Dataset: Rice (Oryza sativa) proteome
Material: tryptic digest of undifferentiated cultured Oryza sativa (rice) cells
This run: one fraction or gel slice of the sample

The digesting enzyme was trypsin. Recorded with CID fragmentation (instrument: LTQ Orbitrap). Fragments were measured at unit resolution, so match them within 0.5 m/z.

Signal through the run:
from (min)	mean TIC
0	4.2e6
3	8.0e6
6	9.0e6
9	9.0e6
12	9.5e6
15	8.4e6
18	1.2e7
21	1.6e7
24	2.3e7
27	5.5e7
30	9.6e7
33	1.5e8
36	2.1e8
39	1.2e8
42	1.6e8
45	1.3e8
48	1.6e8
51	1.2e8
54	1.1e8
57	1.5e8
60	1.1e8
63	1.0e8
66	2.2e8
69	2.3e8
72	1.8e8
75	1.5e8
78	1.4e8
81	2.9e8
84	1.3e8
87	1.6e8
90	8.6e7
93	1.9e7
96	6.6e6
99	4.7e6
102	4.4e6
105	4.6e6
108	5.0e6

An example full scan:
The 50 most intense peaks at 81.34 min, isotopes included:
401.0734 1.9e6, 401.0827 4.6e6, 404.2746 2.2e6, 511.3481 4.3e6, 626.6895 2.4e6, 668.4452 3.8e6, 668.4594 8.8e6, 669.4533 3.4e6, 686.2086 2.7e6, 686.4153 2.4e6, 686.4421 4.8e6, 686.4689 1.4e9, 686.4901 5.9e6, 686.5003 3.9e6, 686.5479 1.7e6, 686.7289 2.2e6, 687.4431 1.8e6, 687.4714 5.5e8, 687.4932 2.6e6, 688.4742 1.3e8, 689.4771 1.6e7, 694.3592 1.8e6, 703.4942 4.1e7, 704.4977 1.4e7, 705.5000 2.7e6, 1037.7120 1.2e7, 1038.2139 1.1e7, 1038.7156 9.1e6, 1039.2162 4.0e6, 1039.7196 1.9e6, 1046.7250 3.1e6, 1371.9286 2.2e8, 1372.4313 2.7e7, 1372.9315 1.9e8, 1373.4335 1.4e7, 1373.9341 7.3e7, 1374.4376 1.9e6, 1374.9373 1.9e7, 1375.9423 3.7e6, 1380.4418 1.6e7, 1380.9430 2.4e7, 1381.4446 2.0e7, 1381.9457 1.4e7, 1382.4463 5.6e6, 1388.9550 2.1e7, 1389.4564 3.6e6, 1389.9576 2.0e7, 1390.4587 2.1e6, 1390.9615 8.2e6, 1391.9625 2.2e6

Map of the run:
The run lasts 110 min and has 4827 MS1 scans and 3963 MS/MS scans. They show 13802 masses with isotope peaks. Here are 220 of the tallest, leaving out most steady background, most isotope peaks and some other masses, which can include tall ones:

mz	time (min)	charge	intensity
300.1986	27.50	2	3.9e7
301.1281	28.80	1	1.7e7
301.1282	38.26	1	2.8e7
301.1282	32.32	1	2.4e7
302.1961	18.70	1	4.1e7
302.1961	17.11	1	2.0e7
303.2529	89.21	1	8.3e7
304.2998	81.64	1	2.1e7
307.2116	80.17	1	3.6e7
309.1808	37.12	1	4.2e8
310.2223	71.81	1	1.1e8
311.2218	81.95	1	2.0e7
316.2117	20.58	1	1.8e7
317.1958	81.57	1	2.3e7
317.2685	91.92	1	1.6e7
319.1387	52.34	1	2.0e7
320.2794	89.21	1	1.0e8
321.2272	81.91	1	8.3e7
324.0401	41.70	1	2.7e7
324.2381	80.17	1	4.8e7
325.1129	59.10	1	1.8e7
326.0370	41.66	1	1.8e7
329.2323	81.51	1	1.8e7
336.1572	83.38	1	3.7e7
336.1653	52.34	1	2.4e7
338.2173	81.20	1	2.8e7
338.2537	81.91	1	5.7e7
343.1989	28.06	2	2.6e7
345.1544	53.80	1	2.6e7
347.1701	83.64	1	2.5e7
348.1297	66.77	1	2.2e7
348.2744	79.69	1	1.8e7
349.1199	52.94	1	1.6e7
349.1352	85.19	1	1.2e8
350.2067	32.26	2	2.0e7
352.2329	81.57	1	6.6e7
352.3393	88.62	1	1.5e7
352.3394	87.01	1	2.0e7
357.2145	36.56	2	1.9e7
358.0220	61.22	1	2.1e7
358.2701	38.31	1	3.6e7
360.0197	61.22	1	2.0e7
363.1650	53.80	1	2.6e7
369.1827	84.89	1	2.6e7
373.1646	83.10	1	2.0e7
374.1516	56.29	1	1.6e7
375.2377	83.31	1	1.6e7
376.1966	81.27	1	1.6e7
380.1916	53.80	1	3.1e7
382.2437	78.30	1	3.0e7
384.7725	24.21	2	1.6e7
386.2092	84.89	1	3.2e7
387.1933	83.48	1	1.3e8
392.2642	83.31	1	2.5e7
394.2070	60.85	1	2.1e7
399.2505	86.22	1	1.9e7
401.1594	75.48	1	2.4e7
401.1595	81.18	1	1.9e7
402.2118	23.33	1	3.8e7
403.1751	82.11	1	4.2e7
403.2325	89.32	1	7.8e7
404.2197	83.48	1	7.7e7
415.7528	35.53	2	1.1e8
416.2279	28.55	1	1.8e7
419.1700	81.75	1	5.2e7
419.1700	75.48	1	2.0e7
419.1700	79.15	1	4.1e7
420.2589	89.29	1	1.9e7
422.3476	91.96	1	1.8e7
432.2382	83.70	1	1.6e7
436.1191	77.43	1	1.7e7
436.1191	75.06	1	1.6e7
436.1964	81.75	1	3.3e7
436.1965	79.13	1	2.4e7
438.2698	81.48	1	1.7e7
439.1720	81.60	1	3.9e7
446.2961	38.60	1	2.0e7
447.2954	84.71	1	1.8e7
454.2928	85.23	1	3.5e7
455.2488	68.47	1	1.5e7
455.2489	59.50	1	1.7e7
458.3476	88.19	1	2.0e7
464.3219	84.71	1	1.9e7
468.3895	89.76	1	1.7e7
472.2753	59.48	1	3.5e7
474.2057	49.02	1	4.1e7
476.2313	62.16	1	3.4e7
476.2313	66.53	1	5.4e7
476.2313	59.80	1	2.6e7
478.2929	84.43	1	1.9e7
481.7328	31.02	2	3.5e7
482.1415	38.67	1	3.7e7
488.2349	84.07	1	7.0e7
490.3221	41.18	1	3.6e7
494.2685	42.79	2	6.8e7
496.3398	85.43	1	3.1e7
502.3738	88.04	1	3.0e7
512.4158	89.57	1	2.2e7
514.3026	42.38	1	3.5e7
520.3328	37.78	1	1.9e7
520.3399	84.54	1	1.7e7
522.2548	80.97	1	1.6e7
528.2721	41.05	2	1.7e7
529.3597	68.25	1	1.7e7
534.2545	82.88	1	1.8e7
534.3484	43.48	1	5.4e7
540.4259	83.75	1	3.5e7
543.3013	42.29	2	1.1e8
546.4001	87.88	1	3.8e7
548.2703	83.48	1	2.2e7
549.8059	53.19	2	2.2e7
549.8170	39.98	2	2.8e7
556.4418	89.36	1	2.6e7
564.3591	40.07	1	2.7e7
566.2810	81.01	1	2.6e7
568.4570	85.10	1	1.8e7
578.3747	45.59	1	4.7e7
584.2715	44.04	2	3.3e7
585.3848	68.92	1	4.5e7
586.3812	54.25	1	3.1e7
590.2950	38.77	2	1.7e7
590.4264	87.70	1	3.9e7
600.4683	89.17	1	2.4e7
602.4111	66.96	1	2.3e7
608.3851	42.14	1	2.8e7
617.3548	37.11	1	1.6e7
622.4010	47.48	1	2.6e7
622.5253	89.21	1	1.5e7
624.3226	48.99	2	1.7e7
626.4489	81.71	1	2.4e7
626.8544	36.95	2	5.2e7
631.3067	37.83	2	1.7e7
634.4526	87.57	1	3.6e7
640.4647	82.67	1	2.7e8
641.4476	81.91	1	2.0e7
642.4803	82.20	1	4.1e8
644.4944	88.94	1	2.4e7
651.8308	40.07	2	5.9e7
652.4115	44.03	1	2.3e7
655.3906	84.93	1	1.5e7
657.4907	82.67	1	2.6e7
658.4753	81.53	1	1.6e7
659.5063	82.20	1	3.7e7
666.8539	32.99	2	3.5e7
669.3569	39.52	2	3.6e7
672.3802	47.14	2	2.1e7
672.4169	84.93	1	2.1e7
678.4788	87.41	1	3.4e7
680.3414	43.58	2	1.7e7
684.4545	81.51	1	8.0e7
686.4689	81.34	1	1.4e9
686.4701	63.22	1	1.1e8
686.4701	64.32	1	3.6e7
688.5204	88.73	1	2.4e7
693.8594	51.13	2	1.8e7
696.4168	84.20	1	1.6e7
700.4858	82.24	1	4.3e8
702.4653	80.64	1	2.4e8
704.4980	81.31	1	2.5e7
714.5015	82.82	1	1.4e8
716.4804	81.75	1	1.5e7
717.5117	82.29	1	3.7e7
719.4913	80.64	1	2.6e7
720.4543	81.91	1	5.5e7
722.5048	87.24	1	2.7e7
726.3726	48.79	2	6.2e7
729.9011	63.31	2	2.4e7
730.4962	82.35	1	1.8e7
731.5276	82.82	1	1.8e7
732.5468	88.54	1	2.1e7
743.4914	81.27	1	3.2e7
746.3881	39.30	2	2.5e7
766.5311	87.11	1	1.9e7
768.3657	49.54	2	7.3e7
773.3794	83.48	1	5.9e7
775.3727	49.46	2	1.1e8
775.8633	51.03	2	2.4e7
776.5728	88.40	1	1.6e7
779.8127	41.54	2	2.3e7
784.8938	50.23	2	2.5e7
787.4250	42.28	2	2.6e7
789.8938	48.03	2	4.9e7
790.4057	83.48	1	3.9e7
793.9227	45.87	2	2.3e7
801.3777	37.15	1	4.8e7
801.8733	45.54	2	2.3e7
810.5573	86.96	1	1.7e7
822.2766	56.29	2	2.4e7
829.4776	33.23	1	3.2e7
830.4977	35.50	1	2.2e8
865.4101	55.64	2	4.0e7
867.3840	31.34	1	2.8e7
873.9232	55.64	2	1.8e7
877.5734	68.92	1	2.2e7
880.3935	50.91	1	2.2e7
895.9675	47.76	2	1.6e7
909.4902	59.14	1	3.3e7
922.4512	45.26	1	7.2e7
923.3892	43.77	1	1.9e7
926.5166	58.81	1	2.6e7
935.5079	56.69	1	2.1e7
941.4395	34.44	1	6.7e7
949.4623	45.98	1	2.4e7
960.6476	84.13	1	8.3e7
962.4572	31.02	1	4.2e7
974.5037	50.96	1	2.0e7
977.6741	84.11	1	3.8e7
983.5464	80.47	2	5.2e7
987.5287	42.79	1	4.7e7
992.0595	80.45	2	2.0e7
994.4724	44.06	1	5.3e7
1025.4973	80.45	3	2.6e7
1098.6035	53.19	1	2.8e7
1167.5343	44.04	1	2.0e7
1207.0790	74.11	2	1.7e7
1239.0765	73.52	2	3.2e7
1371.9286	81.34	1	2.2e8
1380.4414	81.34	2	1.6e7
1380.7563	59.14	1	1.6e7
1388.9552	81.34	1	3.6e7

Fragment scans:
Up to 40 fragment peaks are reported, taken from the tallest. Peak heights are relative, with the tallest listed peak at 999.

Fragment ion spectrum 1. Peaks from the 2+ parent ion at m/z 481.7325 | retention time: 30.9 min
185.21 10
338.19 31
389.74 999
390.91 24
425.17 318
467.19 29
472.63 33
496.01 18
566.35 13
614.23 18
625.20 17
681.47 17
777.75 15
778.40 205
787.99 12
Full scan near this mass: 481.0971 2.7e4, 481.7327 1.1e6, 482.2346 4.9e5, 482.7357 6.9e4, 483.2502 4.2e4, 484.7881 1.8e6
Top hit: (ac)-AAPDVEYR
Reliability: very strong, 99%
Protein: Glycine-rich RNA-binding protein, putative (B1130H05.5, A0A0P0W1Z0)
Identified fragments:
389.74 y6++
425.17 y7++
778.40 y6+
472.63 prec-H2O++
338.19 y2+
467.19 y3+
625.20 b6+

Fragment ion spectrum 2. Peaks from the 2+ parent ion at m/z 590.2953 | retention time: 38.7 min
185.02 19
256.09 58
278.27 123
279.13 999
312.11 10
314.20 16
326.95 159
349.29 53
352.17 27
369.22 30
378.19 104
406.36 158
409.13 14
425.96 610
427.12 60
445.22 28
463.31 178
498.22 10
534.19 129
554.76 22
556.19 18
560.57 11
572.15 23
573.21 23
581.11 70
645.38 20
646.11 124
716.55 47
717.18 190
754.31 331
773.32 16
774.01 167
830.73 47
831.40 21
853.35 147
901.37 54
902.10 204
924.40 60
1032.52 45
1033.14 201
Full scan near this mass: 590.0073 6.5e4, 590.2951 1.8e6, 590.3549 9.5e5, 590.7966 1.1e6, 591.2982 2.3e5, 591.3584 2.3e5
Top hit: (ac)-AAAAVYGAGGAMK
Reliability: very strong, 99%
Protein: 40S ribosomal protein S20, putative, expressed (LOC_Os10g08930, Q8LNL2)
Identified fragments:
425.96 b5+
754.31 y8+
902.10 b11+
1033.14 b12+
717.18 b8+
463.31 y5+
774.01 b9+
326.95 b4+
406.36 y4+
853.35 y9+
534.19 y6+
646.11 b7+
278.27 y2+
924.40 y10+
256.09 b3+
349.29 y3+
445.22 y5-H2O+
831.40 b10+
185.02 b2+

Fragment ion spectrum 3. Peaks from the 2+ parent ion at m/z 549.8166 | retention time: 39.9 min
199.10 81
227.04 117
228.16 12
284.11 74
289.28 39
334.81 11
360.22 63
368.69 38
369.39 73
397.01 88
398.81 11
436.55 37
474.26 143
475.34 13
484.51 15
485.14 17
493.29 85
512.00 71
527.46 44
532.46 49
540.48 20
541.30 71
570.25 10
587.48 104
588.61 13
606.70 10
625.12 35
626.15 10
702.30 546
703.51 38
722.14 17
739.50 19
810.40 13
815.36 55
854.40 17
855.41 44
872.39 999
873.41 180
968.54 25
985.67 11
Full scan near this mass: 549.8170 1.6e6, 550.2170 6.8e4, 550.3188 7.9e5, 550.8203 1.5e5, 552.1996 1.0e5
Top hit: IIGIDLNANR
Reliability: very strong, 99%
Protein: Alcohol dehydrogenase 1 (ADH1, Q2R8Z5)
Identified fragments:
872.39 y8+
702.30 y6+
873.41 y8+ isotope
474.26 y4+
227.04 b2+
587.48 y5+
397.01 b4+
493.29 y9++
199.10 a2+
284.11 b3+
369.39 a4+
512.00 b5+
360.22 y3+
815.36 y7+
855.41 y8-NH3+
289.28 y2+
436.55 y8++
625.12 b6+
968.54 y9-NH3+
588.61 y5+ isotope
475.34 y4+ isotope
626.15 b6+ isotope

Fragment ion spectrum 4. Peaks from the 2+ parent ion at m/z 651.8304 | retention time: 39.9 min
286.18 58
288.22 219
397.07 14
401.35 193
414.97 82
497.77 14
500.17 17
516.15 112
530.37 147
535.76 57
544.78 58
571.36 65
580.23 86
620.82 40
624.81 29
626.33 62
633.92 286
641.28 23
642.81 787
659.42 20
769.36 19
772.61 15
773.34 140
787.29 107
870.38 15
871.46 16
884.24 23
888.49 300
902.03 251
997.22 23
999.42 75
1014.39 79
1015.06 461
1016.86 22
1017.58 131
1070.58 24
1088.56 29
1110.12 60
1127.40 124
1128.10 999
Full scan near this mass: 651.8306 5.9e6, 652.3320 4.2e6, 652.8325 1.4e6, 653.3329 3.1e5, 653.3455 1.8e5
Top hit: (ac)-TAAETQEELLR
Reliability: very strong, 99%
Protein: Nascent polypeptide associated complex alpha chain (Os01g0938900, Q7F347)
Identified fragments:
642.81 prec-H2O++
888.49 y7+
288.22 y2+
401.35 y3+
530.37 y4+
773.34 b7+
1017.58 y8+
516.15 b5+
787.29 y6+
580.23 y10++
414.97 b4+
999.42 y8-H2O+
571.36 y10-H2O++
626.33 b6-H2O+
544.78 y9++
286.18 b3+
535.76 y9-H2O++
1088.56 y9+
1070.58 y9-H2O+
884.24 b8-H2O+
641.28 y5-H2O+

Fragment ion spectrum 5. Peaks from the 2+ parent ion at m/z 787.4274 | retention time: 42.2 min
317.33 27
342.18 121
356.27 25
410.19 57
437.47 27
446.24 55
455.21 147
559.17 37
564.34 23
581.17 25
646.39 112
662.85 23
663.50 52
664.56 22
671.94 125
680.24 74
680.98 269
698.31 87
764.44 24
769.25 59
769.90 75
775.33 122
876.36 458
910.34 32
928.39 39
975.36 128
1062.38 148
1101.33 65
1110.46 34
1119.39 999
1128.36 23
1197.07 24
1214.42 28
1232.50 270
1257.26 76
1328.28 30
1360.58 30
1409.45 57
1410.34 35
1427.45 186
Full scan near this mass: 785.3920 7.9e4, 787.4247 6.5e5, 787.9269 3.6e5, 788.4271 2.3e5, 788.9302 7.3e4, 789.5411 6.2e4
Top hit: VNQIGSVTESIEAVK
Reliability: very strong, 99%
Protein: Enolase (ENO1, Q42971)
Identified fragments:
1119.39 y11+
876.36 y8+
1232.50 y12+
680.98 y13++
1427.45 b14+
1062.38 y10+
455.21 b4+
975.36 y9+
671.94 y13-H2O++
775.33 y7+
342.18 b3+
646.39 y6+
698.31 b7+
680.24 b7-H2O+
1101.33 y11-H2O+
1409.45 b14-H2O+
446.24 y4+
928.39 b9+
559.17 y5+
1410.34 b14-H2O+ isotope
1110.46 b11-H2O+
910.34 b9-H2O+
1360.58 y13+
1214.42 y12-H2O+
317.33 y3+
581.17 b6-H2O+
1128.36 b11+

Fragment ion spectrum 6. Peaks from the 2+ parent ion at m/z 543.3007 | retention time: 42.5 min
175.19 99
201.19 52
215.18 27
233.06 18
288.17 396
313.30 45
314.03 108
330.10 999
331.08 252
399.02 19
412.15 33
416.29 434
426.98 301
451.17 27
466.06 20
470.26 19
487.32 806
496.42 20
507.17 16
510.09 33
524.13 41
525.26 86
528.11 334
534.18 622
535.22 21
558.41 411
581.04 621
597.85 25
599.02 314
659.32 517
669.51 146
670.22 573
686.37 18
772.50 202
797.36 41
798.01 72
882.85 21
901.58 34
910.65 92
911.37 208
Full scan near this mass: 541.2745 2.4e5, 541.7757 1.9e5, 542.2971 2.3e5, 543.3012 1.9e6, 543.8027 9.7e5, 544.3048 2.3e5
Top hit: (ac)-AAELTAAQLR
Reliability: very strong, 99%
Protein: Cytochrome b5 heme-binding domain-containing protein (OsJ_08695, B9F3Z5)
Identified fragments:
330.10 y6++
487.32 y4+
534.18 prec-H2O++
670.22 b7+
659.32 y6+
416.29 y3+
558.41 y5+
288.17 y2+
528.11 b5+
599.02 b6+
426.98 b4+
911.37 b9+
772.50 y7+
314.03 b3+
175.19 y1+
901.58 y8+
510.09 b5-H2O+
451.17 y8++

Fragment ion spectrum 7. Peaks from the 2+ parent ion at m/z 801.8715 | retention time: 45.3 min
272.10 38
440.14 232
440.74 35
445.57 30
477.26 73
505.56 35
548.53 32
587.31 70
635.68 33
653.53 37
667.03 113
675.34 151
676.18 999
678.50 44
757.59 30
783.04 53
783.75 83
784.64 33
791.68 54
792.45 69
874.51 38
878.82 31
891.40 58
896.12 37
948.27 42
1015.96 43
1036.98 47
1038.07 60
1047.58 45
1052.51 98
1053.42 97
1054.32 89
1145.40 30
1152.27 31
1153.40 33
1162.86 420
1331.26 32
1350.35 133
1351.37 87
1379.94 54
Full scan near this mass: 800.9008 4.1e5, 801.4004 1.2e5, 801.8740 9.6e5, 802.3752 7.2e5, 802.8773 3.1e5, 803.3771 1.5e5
Top hit: (ac)-AASSADLADDGFPAPR
Reliability: strong, 90%
Protein: Inosine-5'-monophosphate dehydrogenase (LOC_Os03g56800, Q9AY75)
Identified fragments:
440.14 y4+
587.31 y5+
1145.40 b12-H2O+

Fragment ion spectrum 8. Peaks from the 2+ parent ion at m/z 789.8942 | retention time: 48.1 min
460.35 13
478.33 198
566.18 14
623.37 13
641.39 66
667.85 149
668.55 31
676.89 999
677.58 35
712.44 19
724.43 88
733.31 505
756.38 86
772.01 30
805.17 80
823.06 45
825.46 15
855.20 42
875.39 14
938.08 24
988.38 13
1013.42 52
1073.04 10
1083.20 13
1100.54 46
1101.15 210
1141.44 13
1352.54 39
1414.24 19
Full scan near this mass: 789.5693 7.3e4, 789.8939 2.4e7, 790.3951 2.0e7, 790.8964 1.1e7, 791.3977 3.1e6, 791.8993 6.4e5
Top hit: (ac)-ALPNQGTVDYPSFK
Reliability: very strong, 99%
Protein: GTP-binding nuclear protein Ran-2 (RAN2, Q7GD79)
Identified fragments:
676.89 y12++
733.31 y13++
1101.15 b10+
478.33 y4+
667.85 y12-H2O++
724.43 b7+ or y13-H2O++
756.38 y6+
805.17 b8-H2O+
641.39 y5+
1013.42 y9+
855.20 y7+
1352.54 y12+
566.18 b5+

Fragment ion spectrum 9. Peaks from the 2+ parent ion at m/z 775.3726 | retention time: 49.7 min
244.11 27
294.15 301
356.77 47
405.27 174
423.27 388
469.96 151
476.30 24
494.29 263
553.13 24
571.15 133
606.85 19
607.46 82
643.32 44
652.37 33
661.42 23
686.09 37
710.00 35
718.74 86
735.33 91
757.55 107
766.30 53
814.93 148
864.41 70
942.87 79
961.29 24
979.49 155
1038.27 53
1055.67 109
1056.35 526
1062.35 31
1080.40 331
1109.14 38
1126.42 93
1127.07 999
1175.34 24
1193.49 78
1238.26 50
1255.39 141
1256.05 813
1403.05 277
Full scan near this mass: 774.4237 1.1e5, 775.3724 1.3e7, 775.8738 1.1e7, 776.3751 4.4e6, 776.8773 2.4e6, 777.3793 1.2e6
Top hit: (ac)-ADQLTDEQIAEFK
Reliability: very strong, 99%
Protein: Calmodulin-2 (CAM2, Q6F332)
Identified fragments:
1056.35 b9+
423.27 y3+
1080.40 y9+
294.15 y2+
494.29 y4+
405.27 y3-H2O+
979.49 y8+
469.96 b4+
571.15 b5+
735.33 y6+
718.74 y12++
607.46 y5+
1193.49 y10+
864.41 y7+
1038.27 b9-H2O+
766.30 prec-H2O++
686.09 b6+
710.00 y12-H2O++
652.37 y11-H2O++
1062.35 y9-H2O+
1175.34 y10-H2O+
553.13 b5-H2O+
961.29 y8-H2O+
476.30 y4-H2O+
661.42 y11++

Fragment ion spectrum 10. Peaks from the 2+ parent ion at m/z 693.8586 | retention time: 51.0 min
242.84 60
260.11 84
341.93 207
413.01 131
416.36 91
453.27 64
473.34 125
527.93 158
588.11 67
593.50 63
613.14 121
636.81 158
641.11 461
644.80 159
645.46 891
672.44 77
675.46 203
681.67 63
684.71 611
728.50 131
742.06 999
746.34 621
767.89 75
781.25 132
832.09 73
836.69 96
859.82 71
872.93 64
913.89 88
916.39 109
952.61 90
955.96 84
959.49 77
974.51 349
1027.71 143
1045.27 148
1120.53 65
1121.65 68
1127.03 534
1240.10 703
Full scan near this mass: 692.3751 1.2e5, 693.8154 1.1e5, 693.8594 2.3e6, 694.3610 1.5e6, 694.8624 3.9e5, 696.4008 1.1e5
Top hit: (ac)-AEVADLTGDGGVLK
Reliability: very strong, 99%
Protein: peptidylprolyl isomerase (Os05g0458100, A0A0P0WNC9)
Identified fragments:
742.06 b7+
645.46 y7+
746.34 y8+
684.71 prec-H2O++
641.11 b6+
974.51 y10+
341.93 b3+
527.93 b5+
1045.27 y11+
781.25 b8-H2O+
413.01 b4+
473.34 y5+
613.14 a6+
416.36 y4+
260.11 y2+
588.11 y6+
242.84 b2+

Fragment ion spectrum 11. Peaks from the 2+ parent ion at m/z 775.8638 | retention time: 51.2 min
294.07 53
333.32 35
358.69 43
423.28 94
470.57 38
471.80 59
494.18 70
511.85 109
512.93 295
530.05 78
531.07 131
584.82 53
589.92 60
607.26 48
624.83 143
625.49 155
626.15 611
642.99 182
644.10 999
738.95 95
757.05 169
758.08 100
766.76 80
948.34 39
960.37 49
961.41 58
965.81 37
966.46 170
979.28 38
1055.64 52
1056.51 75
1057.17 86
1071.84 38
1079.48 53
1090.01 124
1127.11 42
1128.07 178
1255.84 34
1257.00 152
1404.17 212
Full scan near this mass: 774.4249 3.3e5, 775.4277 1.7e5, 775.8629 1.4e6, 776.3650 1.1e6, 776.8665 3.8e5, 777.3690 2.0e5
Top hit: (ac)-ASSALIC(cam)DTEQWK
Reliability: very strong, 99%
Protein: Glucose-6-phosphate isomerase, cytosolic A (Os03g0776000, P42862) (or a close relative)
Identified fragments:
1404.17 b12+
531.07 y8-H2O++
1090.01 b10+
589.92 y4+
471.80 b5+
358.69 b4+

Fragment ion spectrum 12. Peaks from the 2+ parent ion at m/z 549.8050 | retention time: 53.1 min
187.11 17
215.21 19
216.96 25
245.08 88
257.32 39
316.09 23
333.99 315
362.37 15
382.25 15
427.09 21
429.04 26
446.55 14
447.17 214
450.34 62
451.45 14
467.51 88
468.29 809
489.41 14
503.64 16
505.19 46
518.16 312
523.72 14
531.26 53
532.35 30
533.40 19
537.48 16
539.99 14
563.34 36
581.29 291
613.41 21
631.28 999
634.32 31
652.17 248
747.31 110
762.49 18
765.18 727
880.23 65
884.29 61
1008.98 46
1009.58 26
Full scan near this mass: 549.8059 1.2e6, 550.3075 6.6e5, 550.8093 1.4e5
Top hit: TLPGVLALDEA
Reliability: very strong, 99%
Protein: Phosphoglycerate kinase (Os02g0169300, B9EZR6)
Identified fragments:
631.28 y6+
468.29 b5+
765.18 b8+
333.99 y3+
518.16 y5+
581.29 b6+
652.17 b7+
447.17 y4+
747.31 b8-H2O+
880.23 b9+
450.34 b5-H2O+
884.29 y9+
563.34 b6-H2O+
634.32 b7-H2O+
429.04 y4-H2O+
1009.58 b10+
316.09 y3-H2O+
613.41 y6-H2O+
451.45 b5-H2O+ isotope

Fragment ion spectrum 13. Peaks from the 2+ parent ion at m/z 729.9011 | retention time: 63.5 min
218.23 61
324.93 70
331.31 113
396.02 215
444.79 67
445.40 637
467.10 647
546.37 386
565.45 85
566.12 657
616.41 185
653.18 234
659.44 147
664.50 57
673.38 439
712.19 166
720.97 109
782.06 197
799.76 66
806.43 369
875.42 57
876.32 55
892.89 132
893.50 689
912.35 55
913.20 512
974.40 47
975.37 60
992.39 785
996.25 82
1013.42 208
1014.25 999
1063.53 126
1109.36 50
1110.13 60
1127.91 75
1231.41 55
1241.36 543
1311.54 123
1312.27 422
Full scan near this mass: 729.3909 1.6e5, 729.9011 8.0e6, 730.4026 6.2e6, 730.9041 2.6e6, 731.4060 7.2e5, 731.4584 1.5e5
Top hit: (ac)-AGGPAAVSFLTNIAK
Reliability: very strong, 99%
Protein: Prohibitin (Os04g0462900, Q0JCL7)
Identified fragments:
1014.25 b11+
992.39 y9+
893.50 y8+
566.12 b7+
467.10 b6+
445.40 y4+
1241.36 b13+
913.20 b10+
673.38 y14++
546.37 y5+
806.43 y7+
653.18 b8+
396.02 b5+
782.06 b9-H2O+
616.41 y12++
659.44 y6+
1063.53 y10+
331.31 y3+
720.97 prec-H2O++
996.25 b11-H2O+
324.93 b4+
218.23 y2+
975.37 y9-NH3+
664.50 y14-H2O++
875.42 y8-H2O+
1231.41 y12+
974.40 y9-H2O+

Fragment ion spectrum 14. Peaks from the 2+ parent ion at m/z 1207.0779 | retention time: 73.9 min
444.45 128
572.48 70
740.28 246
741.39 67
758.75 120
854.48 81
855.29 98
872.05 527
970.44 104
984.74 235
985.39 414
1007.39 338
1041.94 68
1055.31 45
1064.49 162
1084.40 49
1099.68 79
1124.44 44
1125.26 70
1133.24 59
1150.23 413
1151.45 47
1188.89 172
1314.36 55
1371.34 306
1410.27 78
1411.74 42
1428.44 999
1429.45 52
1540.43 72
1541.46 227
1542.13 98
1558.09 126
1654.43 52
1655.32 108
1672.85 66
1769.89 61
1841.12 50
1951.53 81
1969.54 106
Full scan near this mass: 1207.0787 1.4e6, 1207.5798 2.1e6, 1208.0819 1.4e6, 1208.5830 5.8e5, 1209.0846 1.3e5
Top hit: (ac)-ATANPFDLLGGDDNDDPAQLLAK
Reliability: very strong, 99%
Protein: Hyaluronan/mRNA-binding protein domain-containing protein (OsI_20751, B8B082)
Identified fragments:
1428.44 y14+
872.05 b8+
985.39 b9+
1150.23 y22++
1007.39 y19++
1371.34 y13+
740.28 y7+
1541.46 y15+ or b15-NH3+
1064.49 y20++
444.45 y4+
1655.32 b16-H2O+
1969.54 b19+
970.44 y9+
855.29 y8+ or b8-NH3+
854.48 b8-H2O+
1951.53 b19-H2O+
1540.43 b15-H2O+
572.48 y5+
741.39 y7+ isotope
1769.89 y17+
1314.36 y12+
1429.45 y14+ isotope
1084.40 y10+
1055.31 y20-H2O++

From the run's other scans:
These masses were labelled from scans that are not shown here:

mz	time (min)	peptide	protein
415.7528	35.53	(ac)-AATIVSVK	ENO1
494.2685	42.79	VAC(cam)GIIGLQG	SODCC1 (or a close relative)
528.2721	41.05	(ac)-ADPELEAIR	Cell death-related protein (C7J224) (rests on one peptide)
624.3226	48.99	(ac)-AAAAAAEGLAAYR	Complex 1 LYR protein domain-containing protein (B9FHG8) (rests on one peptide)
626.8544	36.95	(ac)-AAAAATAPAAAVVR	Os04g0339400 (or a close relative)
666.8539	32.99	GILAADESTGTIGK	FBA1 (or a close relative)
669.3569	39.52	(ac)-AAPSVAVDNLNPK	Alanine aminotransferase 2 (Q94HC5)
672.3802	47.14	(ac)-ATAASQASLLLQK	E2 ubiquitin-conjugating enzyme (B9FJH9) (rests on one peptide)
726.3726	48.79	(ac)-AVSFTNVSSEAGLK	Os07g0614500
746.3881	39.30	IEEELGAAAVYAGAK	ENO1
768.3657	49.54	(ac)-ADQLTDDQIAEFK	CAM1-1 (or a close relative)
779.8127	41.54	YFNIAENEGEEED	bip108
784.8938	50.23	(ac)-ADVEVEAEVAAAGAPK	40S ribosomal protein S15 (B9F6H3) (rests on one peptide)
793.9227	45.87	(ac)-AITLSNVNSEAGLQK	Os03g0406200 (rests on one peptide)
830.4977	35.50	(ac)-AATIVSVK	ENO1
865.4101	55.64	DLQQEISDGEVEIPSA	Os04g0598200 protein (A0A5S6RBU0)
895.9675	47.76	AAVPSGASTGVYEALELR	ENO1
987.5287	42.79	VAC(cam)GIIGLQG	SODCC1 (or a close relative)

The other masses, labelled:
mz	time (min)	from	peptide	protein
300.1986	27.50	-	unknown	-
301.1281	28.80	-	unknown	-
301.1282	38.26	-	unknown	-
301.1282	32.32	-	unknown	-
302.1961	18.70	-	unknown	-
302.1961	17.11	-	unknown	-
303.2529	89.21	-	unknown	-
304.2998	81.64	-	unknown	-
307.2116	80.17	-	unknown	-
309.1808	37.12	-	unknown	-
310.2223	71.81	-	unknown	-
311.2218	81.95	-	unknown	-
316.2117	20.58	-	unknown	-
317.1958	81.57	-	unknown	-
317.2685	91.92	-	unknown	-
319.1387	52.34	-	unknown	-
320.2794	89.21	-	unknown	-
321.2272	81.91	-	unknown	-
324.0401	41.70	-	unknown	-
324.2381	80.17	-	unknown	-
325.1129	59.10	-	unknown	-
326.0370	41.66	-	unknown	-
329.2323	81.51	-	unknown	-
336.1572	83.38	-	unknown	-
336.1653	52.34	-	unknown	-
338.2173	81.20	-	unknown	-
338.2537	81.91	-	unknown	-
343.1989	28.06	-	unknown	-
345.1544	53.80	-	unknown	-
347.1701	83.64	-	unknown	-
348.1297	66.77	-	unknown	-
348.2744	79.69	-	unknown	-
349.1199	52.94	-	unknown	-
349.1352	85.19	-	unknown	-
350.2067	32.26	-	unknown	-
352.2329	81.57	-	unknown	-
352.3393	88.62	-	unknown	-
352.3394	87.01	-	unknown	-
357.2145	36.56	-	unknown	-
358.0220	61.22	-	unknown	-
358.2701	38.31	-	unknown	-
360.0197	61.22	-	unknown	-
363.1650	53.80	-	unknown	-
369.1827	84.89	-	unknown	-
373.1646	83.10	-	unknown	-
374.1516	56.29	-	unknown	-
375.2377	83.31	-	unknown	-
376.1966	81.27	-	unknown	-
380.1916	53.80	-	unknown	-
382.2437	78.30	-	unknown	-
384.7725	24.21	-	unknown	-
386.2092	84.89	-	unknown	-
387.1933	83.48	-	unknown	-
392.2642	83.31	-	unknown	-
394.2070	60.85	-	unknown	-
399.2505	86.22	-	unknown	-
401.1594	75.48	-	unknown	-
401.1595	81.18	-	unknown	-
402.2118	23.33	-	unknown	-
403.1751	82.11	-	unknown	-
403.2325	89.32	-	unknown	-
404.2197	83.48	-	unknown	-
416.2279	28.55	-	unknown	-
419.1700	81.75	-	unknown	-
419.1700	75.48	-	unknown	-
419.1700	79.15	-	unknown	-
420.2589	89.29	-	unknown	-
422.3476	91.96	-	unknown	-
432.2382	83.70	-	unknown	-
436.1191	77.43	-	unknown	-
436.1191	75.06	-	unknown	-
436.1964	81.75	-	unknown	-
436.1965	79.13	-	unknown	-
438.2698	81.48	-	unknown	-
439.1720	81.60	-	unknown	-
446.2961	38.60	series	likely an ethoxylated polymer, one of a series with steps of C2H4O	-
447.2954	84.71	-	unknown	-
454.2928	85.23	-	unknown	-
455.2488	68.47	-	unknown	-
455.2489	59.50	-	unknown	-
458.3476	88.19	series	likely an ethoxylated polymer, one of a series with steps of C2H4O	-
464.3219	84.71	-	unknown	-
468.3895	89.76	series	likely an ethoxylated polymer, one of a series with steps of C2H4O	-
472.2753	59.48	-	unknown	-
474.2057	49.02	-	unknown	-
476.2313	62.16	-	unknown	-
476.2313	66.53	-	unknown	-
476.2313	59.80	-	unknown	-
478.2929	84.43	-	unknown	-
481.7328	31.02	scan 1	(ac)-AAPDVEYR	Glycine-rich RNA-binding protein, putative (A0A0P0W1Z0)
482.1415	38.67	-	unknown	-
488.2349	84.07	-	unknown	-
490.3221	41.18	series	likely an ethoxylated polymer, one of a series with steps of C2H4O	-
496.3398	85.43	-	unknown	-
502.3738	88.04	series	likely an ethoxylated polymer, one of a series with steps of C2H4O	-
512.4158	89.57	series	likely an ethoxylated polymer, one of a series with steps of C2H4O	-
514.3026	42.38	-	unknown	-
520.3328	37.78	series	likely an ethoxylated polymer, one of a series with steps of C2H4O	-
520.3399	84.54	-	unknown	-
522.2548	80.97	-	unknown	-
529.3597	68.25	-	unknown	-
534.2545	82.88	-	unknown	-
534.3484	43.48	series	likely an ethoxylated polymer, one of a series with steps of C2H4O	-
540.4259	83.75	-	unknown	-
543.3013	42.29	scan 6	(ac)-AAELTAAQLR	Cytochrome b5 heme-binding domain-containing protein (B9F3Z5)
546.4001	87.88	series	likely an ethoxylated polymer, one of a series with steps of C2H4O	-
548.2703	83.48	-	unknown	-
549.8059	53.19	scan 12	TLPGVLALDEA	Phosphoglycerate kinase (B9EZR6)
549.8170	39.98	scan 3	IIGIDLNANR	ADH1
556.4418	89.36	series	likely an ethoxylated polymer, one of a series with steps of C2H4O	-
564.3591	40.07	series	likely an ethoxylated polymer, one of a series with steps of C2H4O	-
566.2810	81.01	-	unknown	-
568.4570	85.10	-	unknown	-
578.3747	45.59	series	likely an ethoxylated polymer, one of a series with steps of C2H4O	-
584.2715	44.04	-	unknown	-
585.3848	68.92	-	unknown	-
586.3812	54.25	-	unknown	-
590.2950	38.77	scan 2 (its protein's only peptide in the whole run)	(ac)-AAAAVYGAGGAMK	40S ribosomal protein S20, putative, expressed (Q8LNL2) (rests on one peptide)
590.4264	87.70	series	likely an ethoxylated polymer, one of a series with steps of C2H4O	-
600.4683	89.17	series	likely an ethoxylated polymer, one of a series with steps of C2H4O	-
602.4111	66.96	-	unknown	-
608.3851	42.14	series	likely an ethoxylated polymer, one of a series with steps of C2H4O	-
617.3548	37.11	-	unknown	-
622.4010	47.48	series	likely an ethoxylated polymer, one of a series with steps of C2H4O	-
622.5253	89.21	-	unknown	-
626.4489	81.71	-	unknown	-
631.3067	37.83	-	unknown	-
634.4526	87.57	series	likely an ethoxylated polymer, one of a series with steps of C2H4O	-
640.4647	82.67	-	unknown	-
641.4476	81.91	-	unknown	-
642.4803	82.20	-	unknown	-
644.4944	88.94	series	likely an ethoxylated polymer, one of a series with steps of C2H4O	-
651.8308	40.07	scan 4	(ac)-TAAETQEELLR	Nascent polypeptide associated complex alpha chain (Q7F347)
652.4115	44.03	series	likely an ethoxylated polymer, one of a series with steps of C2H4O	-
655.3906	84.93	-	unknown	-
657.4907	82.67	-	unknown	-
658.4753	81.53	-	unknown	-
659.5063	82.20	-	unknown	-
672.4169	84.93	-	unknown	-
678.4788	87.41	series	likely an ethoxylated polymer, one of a series with steps of C2H4O	-
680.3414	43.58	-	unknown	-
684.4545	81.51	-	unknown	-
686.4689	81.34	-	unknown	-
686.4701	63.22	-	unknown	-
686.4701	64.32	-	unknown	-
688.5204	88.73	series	likely an ethoxylated polymer, one of a series with steps of C2H4O	-
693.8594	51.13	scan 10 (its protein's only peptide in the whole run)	(ac)-AEVADLTGDGGVLK	peptidylprolyl isomerase (A0A0P0WNC9) (rests on one peptide)
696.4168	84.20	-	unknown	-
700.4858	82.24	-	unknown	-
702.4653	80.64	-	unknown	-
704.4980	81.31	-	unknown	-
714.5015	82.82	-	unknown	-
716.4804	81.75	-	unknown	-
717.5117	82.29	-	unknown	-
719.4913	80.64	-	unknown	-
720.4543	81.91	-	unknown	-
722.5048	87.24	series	likely an ethoxylated polymer, one of a series with steps of C2H4O	-
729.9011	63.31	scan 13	(ac)-AGGPAAVSFLTNIAK	Prohibitin (Q0JCL7)
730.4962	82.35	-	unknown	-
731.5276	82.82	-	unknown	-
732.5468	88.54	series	likely an ethoxylated polymer, one of a series with steps of C2H4O	-
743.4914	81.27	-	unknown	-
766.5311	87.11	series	likely an ethoxylated polymer, one of a series with steps of C2H4O	-
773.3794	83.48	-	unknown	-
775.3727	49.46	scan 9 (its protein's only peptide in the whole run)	(ac)-ADQLTDEQIAEFK	CAM2 (rests on one peptide)
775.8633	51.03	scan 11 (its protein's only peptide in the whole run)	(ac)-ASSALIC(cam)DTEQWK	Os03g0776000 (or a close relative) (rests on one peptide)
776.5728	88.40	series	likely an ethoxylated polymer, one of a series with steps of C2H4O	-
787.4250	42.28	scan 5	VNQIGSVTESIEAVK	ENO1
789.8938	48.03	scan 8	(ac)-ALPNQGTVDYPSFK	RAN2
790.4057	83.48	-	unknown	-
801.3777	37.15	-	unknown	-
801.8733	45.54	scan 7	(ac)-AASSADLADDGFPAPR	Inosine-5'-monophosphate dehydrogenase (Q9AY75)
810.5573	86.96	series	likely an ethoxylated polymer, one of a series with steps of C2H4O	-
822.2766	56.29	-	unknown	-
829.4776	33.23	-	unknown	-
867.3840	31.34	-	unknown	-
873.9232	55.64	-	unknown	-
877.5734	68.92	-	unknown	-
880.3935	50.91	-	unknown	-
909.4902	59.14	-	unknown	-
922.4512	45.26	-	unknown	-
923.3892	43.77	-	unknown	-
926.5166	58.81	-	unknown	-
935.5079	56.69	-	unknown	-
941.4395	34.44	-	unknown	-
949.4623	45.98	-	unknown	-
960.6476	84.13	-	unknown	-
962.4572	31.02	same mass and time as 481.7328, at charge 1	(ac)-AAPDVEYR	Glycine-rich RNA-binding protein, putative (A0A0P0W1Z0)
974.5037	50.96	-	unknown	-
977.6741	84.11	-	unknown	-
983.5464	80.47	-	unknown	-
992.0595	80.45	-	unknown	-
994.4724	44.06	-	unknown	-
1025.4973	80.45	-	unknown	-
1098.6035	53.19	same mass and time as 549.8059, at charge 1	TLPGVLALDEA	Phosphoglycerate kinase (B9EZR6)
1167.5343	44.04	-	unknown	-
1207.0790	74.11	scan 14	(ac)-ATANPFDLLGGDDNDDPAQLLAK	Hyaluronan/mRNA-binding protein domain-containing protein (B8B082)
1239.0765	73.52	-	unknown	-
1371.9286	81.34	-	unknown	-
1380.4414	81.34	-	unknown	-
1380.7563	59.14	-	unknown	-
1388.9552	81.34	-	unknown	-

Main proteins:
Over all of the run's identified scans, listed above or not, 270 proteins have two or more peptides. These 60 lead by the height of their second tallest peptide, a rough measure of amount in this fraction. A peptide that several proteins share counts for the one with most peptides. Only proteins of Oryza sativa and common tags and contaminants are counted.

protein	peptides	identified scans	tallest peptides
Enolase (ENO1, Q42971)	23	34	1.1e8 2.6e7 2.5e7
Fructose-bisphosphate aldolase 1, cytoplasmic (FBA1, P17784)	24	34	3.5e7 1.2e7 6.1e6
Glyceraldehyde-3-phosphate dehydrogenase 2, cytosolic (GAPC2, Q7FAH2)	16	22	1.5e7 1.2e7 1.1e7
Malate dehydrogenase, cytoplasmic (Os10g0478200, Q7XDC8)	11	17	1.2e7 1.1e7 4.1e6
Alcohol dehydrogenase 1 (ADH1, Q2R8Z5)	17	28	2.8e7 1.0e7 5.6e6
Peptidyl-prolyl cis-trans isomerase (Os02g0121300, A0A0P0VE12)	8	14	1.5e7 1.0e7 7.7e6
Os04g0598200 protein (Os04g0598200, A0A5S6RBU0)	6	9	4.0e7 9.4e6 3.2e6
Triosephosphate isomerase, cytosolic (TPI, P48494)	10	14	8.6e6 8.4e6 5.2e6
Calmodulin-1 (CAM1-1, Q0JNS6) (or a close relative)	5	8	7.3e7 8.3e6 3.7e6
Nascent polypeptide associated complex alpha chain (Os01g0938900, Q7F347)	10	18	5.9e7 6.4e6 2.8e6
Cold shock protein-1 (P0582D05.112, A0A0P0XBD5)	6	8	8.0e6 6.1e6 4.7e6
Chaperonin CPN60-1, mitochondrial, putative, expressed (LOC_Os10g32550, Q7G2N7)	22	27	6.8e6 6.0e6 5.5e6
Prohibitin (Os04g0462900, Q0JCL7)	5	8	2.4e7 5.7e6 1.6e6
Fructose-bisphosphate aldolase 3, cytoplasmic (FBA3, Q5N725)	10	18	7.9e6 5.4e6 4.4e6
Ubiquitin-ribosomal protein eS31z fusion protein (RPS27AA, Q9ARZ9)	5	5	1.3e7 5.3e6 4.4e6
TPD1 protein homolog 1B (TDL1B, Q8S6P9)	3	5	1.0e7 5.3e6 5.1e6
Os01g0916600 protein (Os01g0916600, A0A0P0VC83)	4	5	5.6e6 5.1e6 2.3e6
Superoxide dismutase [Cu-Zn] 1 (SODCC1, Q0DRV6)	3	4	6.8e7 4.8e6 1.0e6
Ribosomal eL28/Mak16 domain-containing protein (OsJ_19397, B9FLE3)	8	8	1.4e7 4.6e6 3.0e6
Glycine-rich RNA-binding protein, putative (B1130H05.5, A0A0P0W1Z0)	4	4	3.5e7 4.5e6 1.4e6
Os08g0116500 protein (Os08g0116500, Q69UI8)	3	8	7.8e6 4.4e6 3.0e6
Acyl carrier protein (OsJ_30173, A3C125)	2	4	4.4e6 3.6e6
Mitochondrial outer membrane protein porin 2 (VDAC2, Q6L5I5)	9	16	3.8e7 3.4e6 2.5e6
Tubulin alpha-2 chain (TUBA, Q53M52)	10	13	4.4e6 3.2e6 3.0e6
Phosphoglycerate kinase (Os02g0169300, B9EZR6)	6	7	2.2e7 3.1e6 1.9e6
Large ribosomal subunit protein P3 (Os06g0701400, P56724)	3	4	4.1e6 3.1e6 1.1e6
Mitochondrial outer membrane protein porin 1 (VDAC1, Q6K548)	9	9	4.8e6 2.8e6 1.6e6
Glyceraldehyde-3-phosphate dehydrogenase 3, cytosolic (GAPC3, Q6K5G8)	5	6	2.8e6 2.8e6 1.7e6
Phosphoserine aminotransferase (OJ1134F05.4, A3AEA3)	12	13	3.1e6 2.6e6 2.1e6
GTP-binding nuclear protein Ran-2 (RAN2, Q7GD79)	5	8	4.9e7 2.6e6 2.2e6
Peroxiredoxin-2C (PRXIIC, Q9FR35)	6	7	3.1e6 2.6e6 1.7e6
Large ribosomal subunit protein uL10 (60SP0, P41095)	4	5	3.2e6 2.6e6 1.7e6
Elongation factor 1-alpha (REFA1, O64937)	8	9	2.6e6 2.5e6 1.2e6
Elongation factor 1-beta (Os07g0662500, P29545)	5	7	4.4e6 2.5e6 2.4e6
Glutathione peroxidase (OSJNBb0012E24.9, Q7XU04)	5	5	2.9e6 2.5e6 6.7e5
Nucleoside diphosphate kinase (Os10g0563700, A3C7D3)	5	5	4.3e6 2.4e6 2.2e6
Protease 1 (P15636, Achromobacter lyticus), a common contaminant	6	8	8.1e6 2.3e6 6.9e5
Small ribosomal subunit protein eS19 (RPS19A, P40978)	4	6	2.6e6 2.3e6 5.8e5
60S ribosomal export protein NMD3 (OsJ_28274, B9FYJ7)	4	4	3.1e6 2.3e6 7.2e5
Dihydrolipoyl dehydrogenase (Os01g0328700, A0A9K3Y894)	10	11	2.4e6 2.2e6 1.7e6
33 kDa secretory protein (Os08g0136800, A3BPF7)	9	10	2.3e6 2.2e6 2.1e6
Deoxyuridine 5'-triphosphate nucleotidohydrolase (DUT, Q10FF9)	8	16	2.3e6 2.1e6 2.0e6
40S ribosomal protein S12 (Os07g0150200, Q0D8L0)	6	8	3.4e6 2.1e6 2.1e6
Anamorsin homolog 2 (Os04g0682050, Q7XPW7) (or a close relative)	3	3	3.9e6 2.1e6 7.1e5
methylmalonate-semialdehyde dehydrogenase (CoA acylating) (Os07g0188800, Q6Z4E4)	10	11	2.1e6 2.0e6 1.9e6
Small ribosomal subunit protein RACK1z (RACK1A, P49027)	9	9	2.6e6 2.0e6 1.7e6
Chaperonin 60 beta (Os06g0114000, Q0DF58)	7	7	2.3e6 2.0e6 1.0e6
Os01g0238600 protein (Os01g0238600, A0A0N7KCM7)	7	7	1.2e7 2.0e6 1.4e6
Os03g0151800 protein (Os03g0151800, A0A8J8Y500)	14	17	3.3e6 1.9e6 1.3e6
Heat shock cognate 70 kDa protein, putative, expressed (LOC_Os11g47760, Q53NM9)	13	14	3.5e6 1.9e6 1.8e6
Os05g0597100 protein (Os05g0597100, Q0DFD6)	8	10	3.8e6 1.9e6 1.2e6
ATP synthase subunit beta, mitochondrial (ATPB, Q01859)	8	8	2.3e6 1.9e6 1.9e6
phosphoglycerate mutase (2,3-diphosphoglycerate-independent) (Os05g0482700, B9FKT5)	17	17	5.7e6 1.8e6 1.7e6
Malate dehydrogenase (Os05g0574400, Q65XJ3)	10	12	4.5e6 1.8e6 1.5e6
Mitochondrial outer membrane protein porin 5 (VDAC5, Q84P97)	8	8	2.4e6 1.8e6 1.5e6
Cytochrome c (CC-1, Q0DI31)	3	7	9.6e6 1.8e6 1.7e6
ATP synthase subunit alpha, mitochondrial (ATPA, P0C522)	6	6	2.2e6 1.8e6 1.7e6
Prokaryotic-type class I peptide chain release factors domain-containing protein (OsJ_24645, B9FXS4)	3	9	7.2e6 1.7e6 1.1e6
Cytochrome b5 heme-binding domain-containing protein (OsJ_08695, B9F3Z5)	5	7	1.1e8 1.7e6 1.3e6
20 kDa chaperonin, chloroplastic (Os06g0196900, Q69Y99)	6	6	2.1e6 1.7e6 1.1e6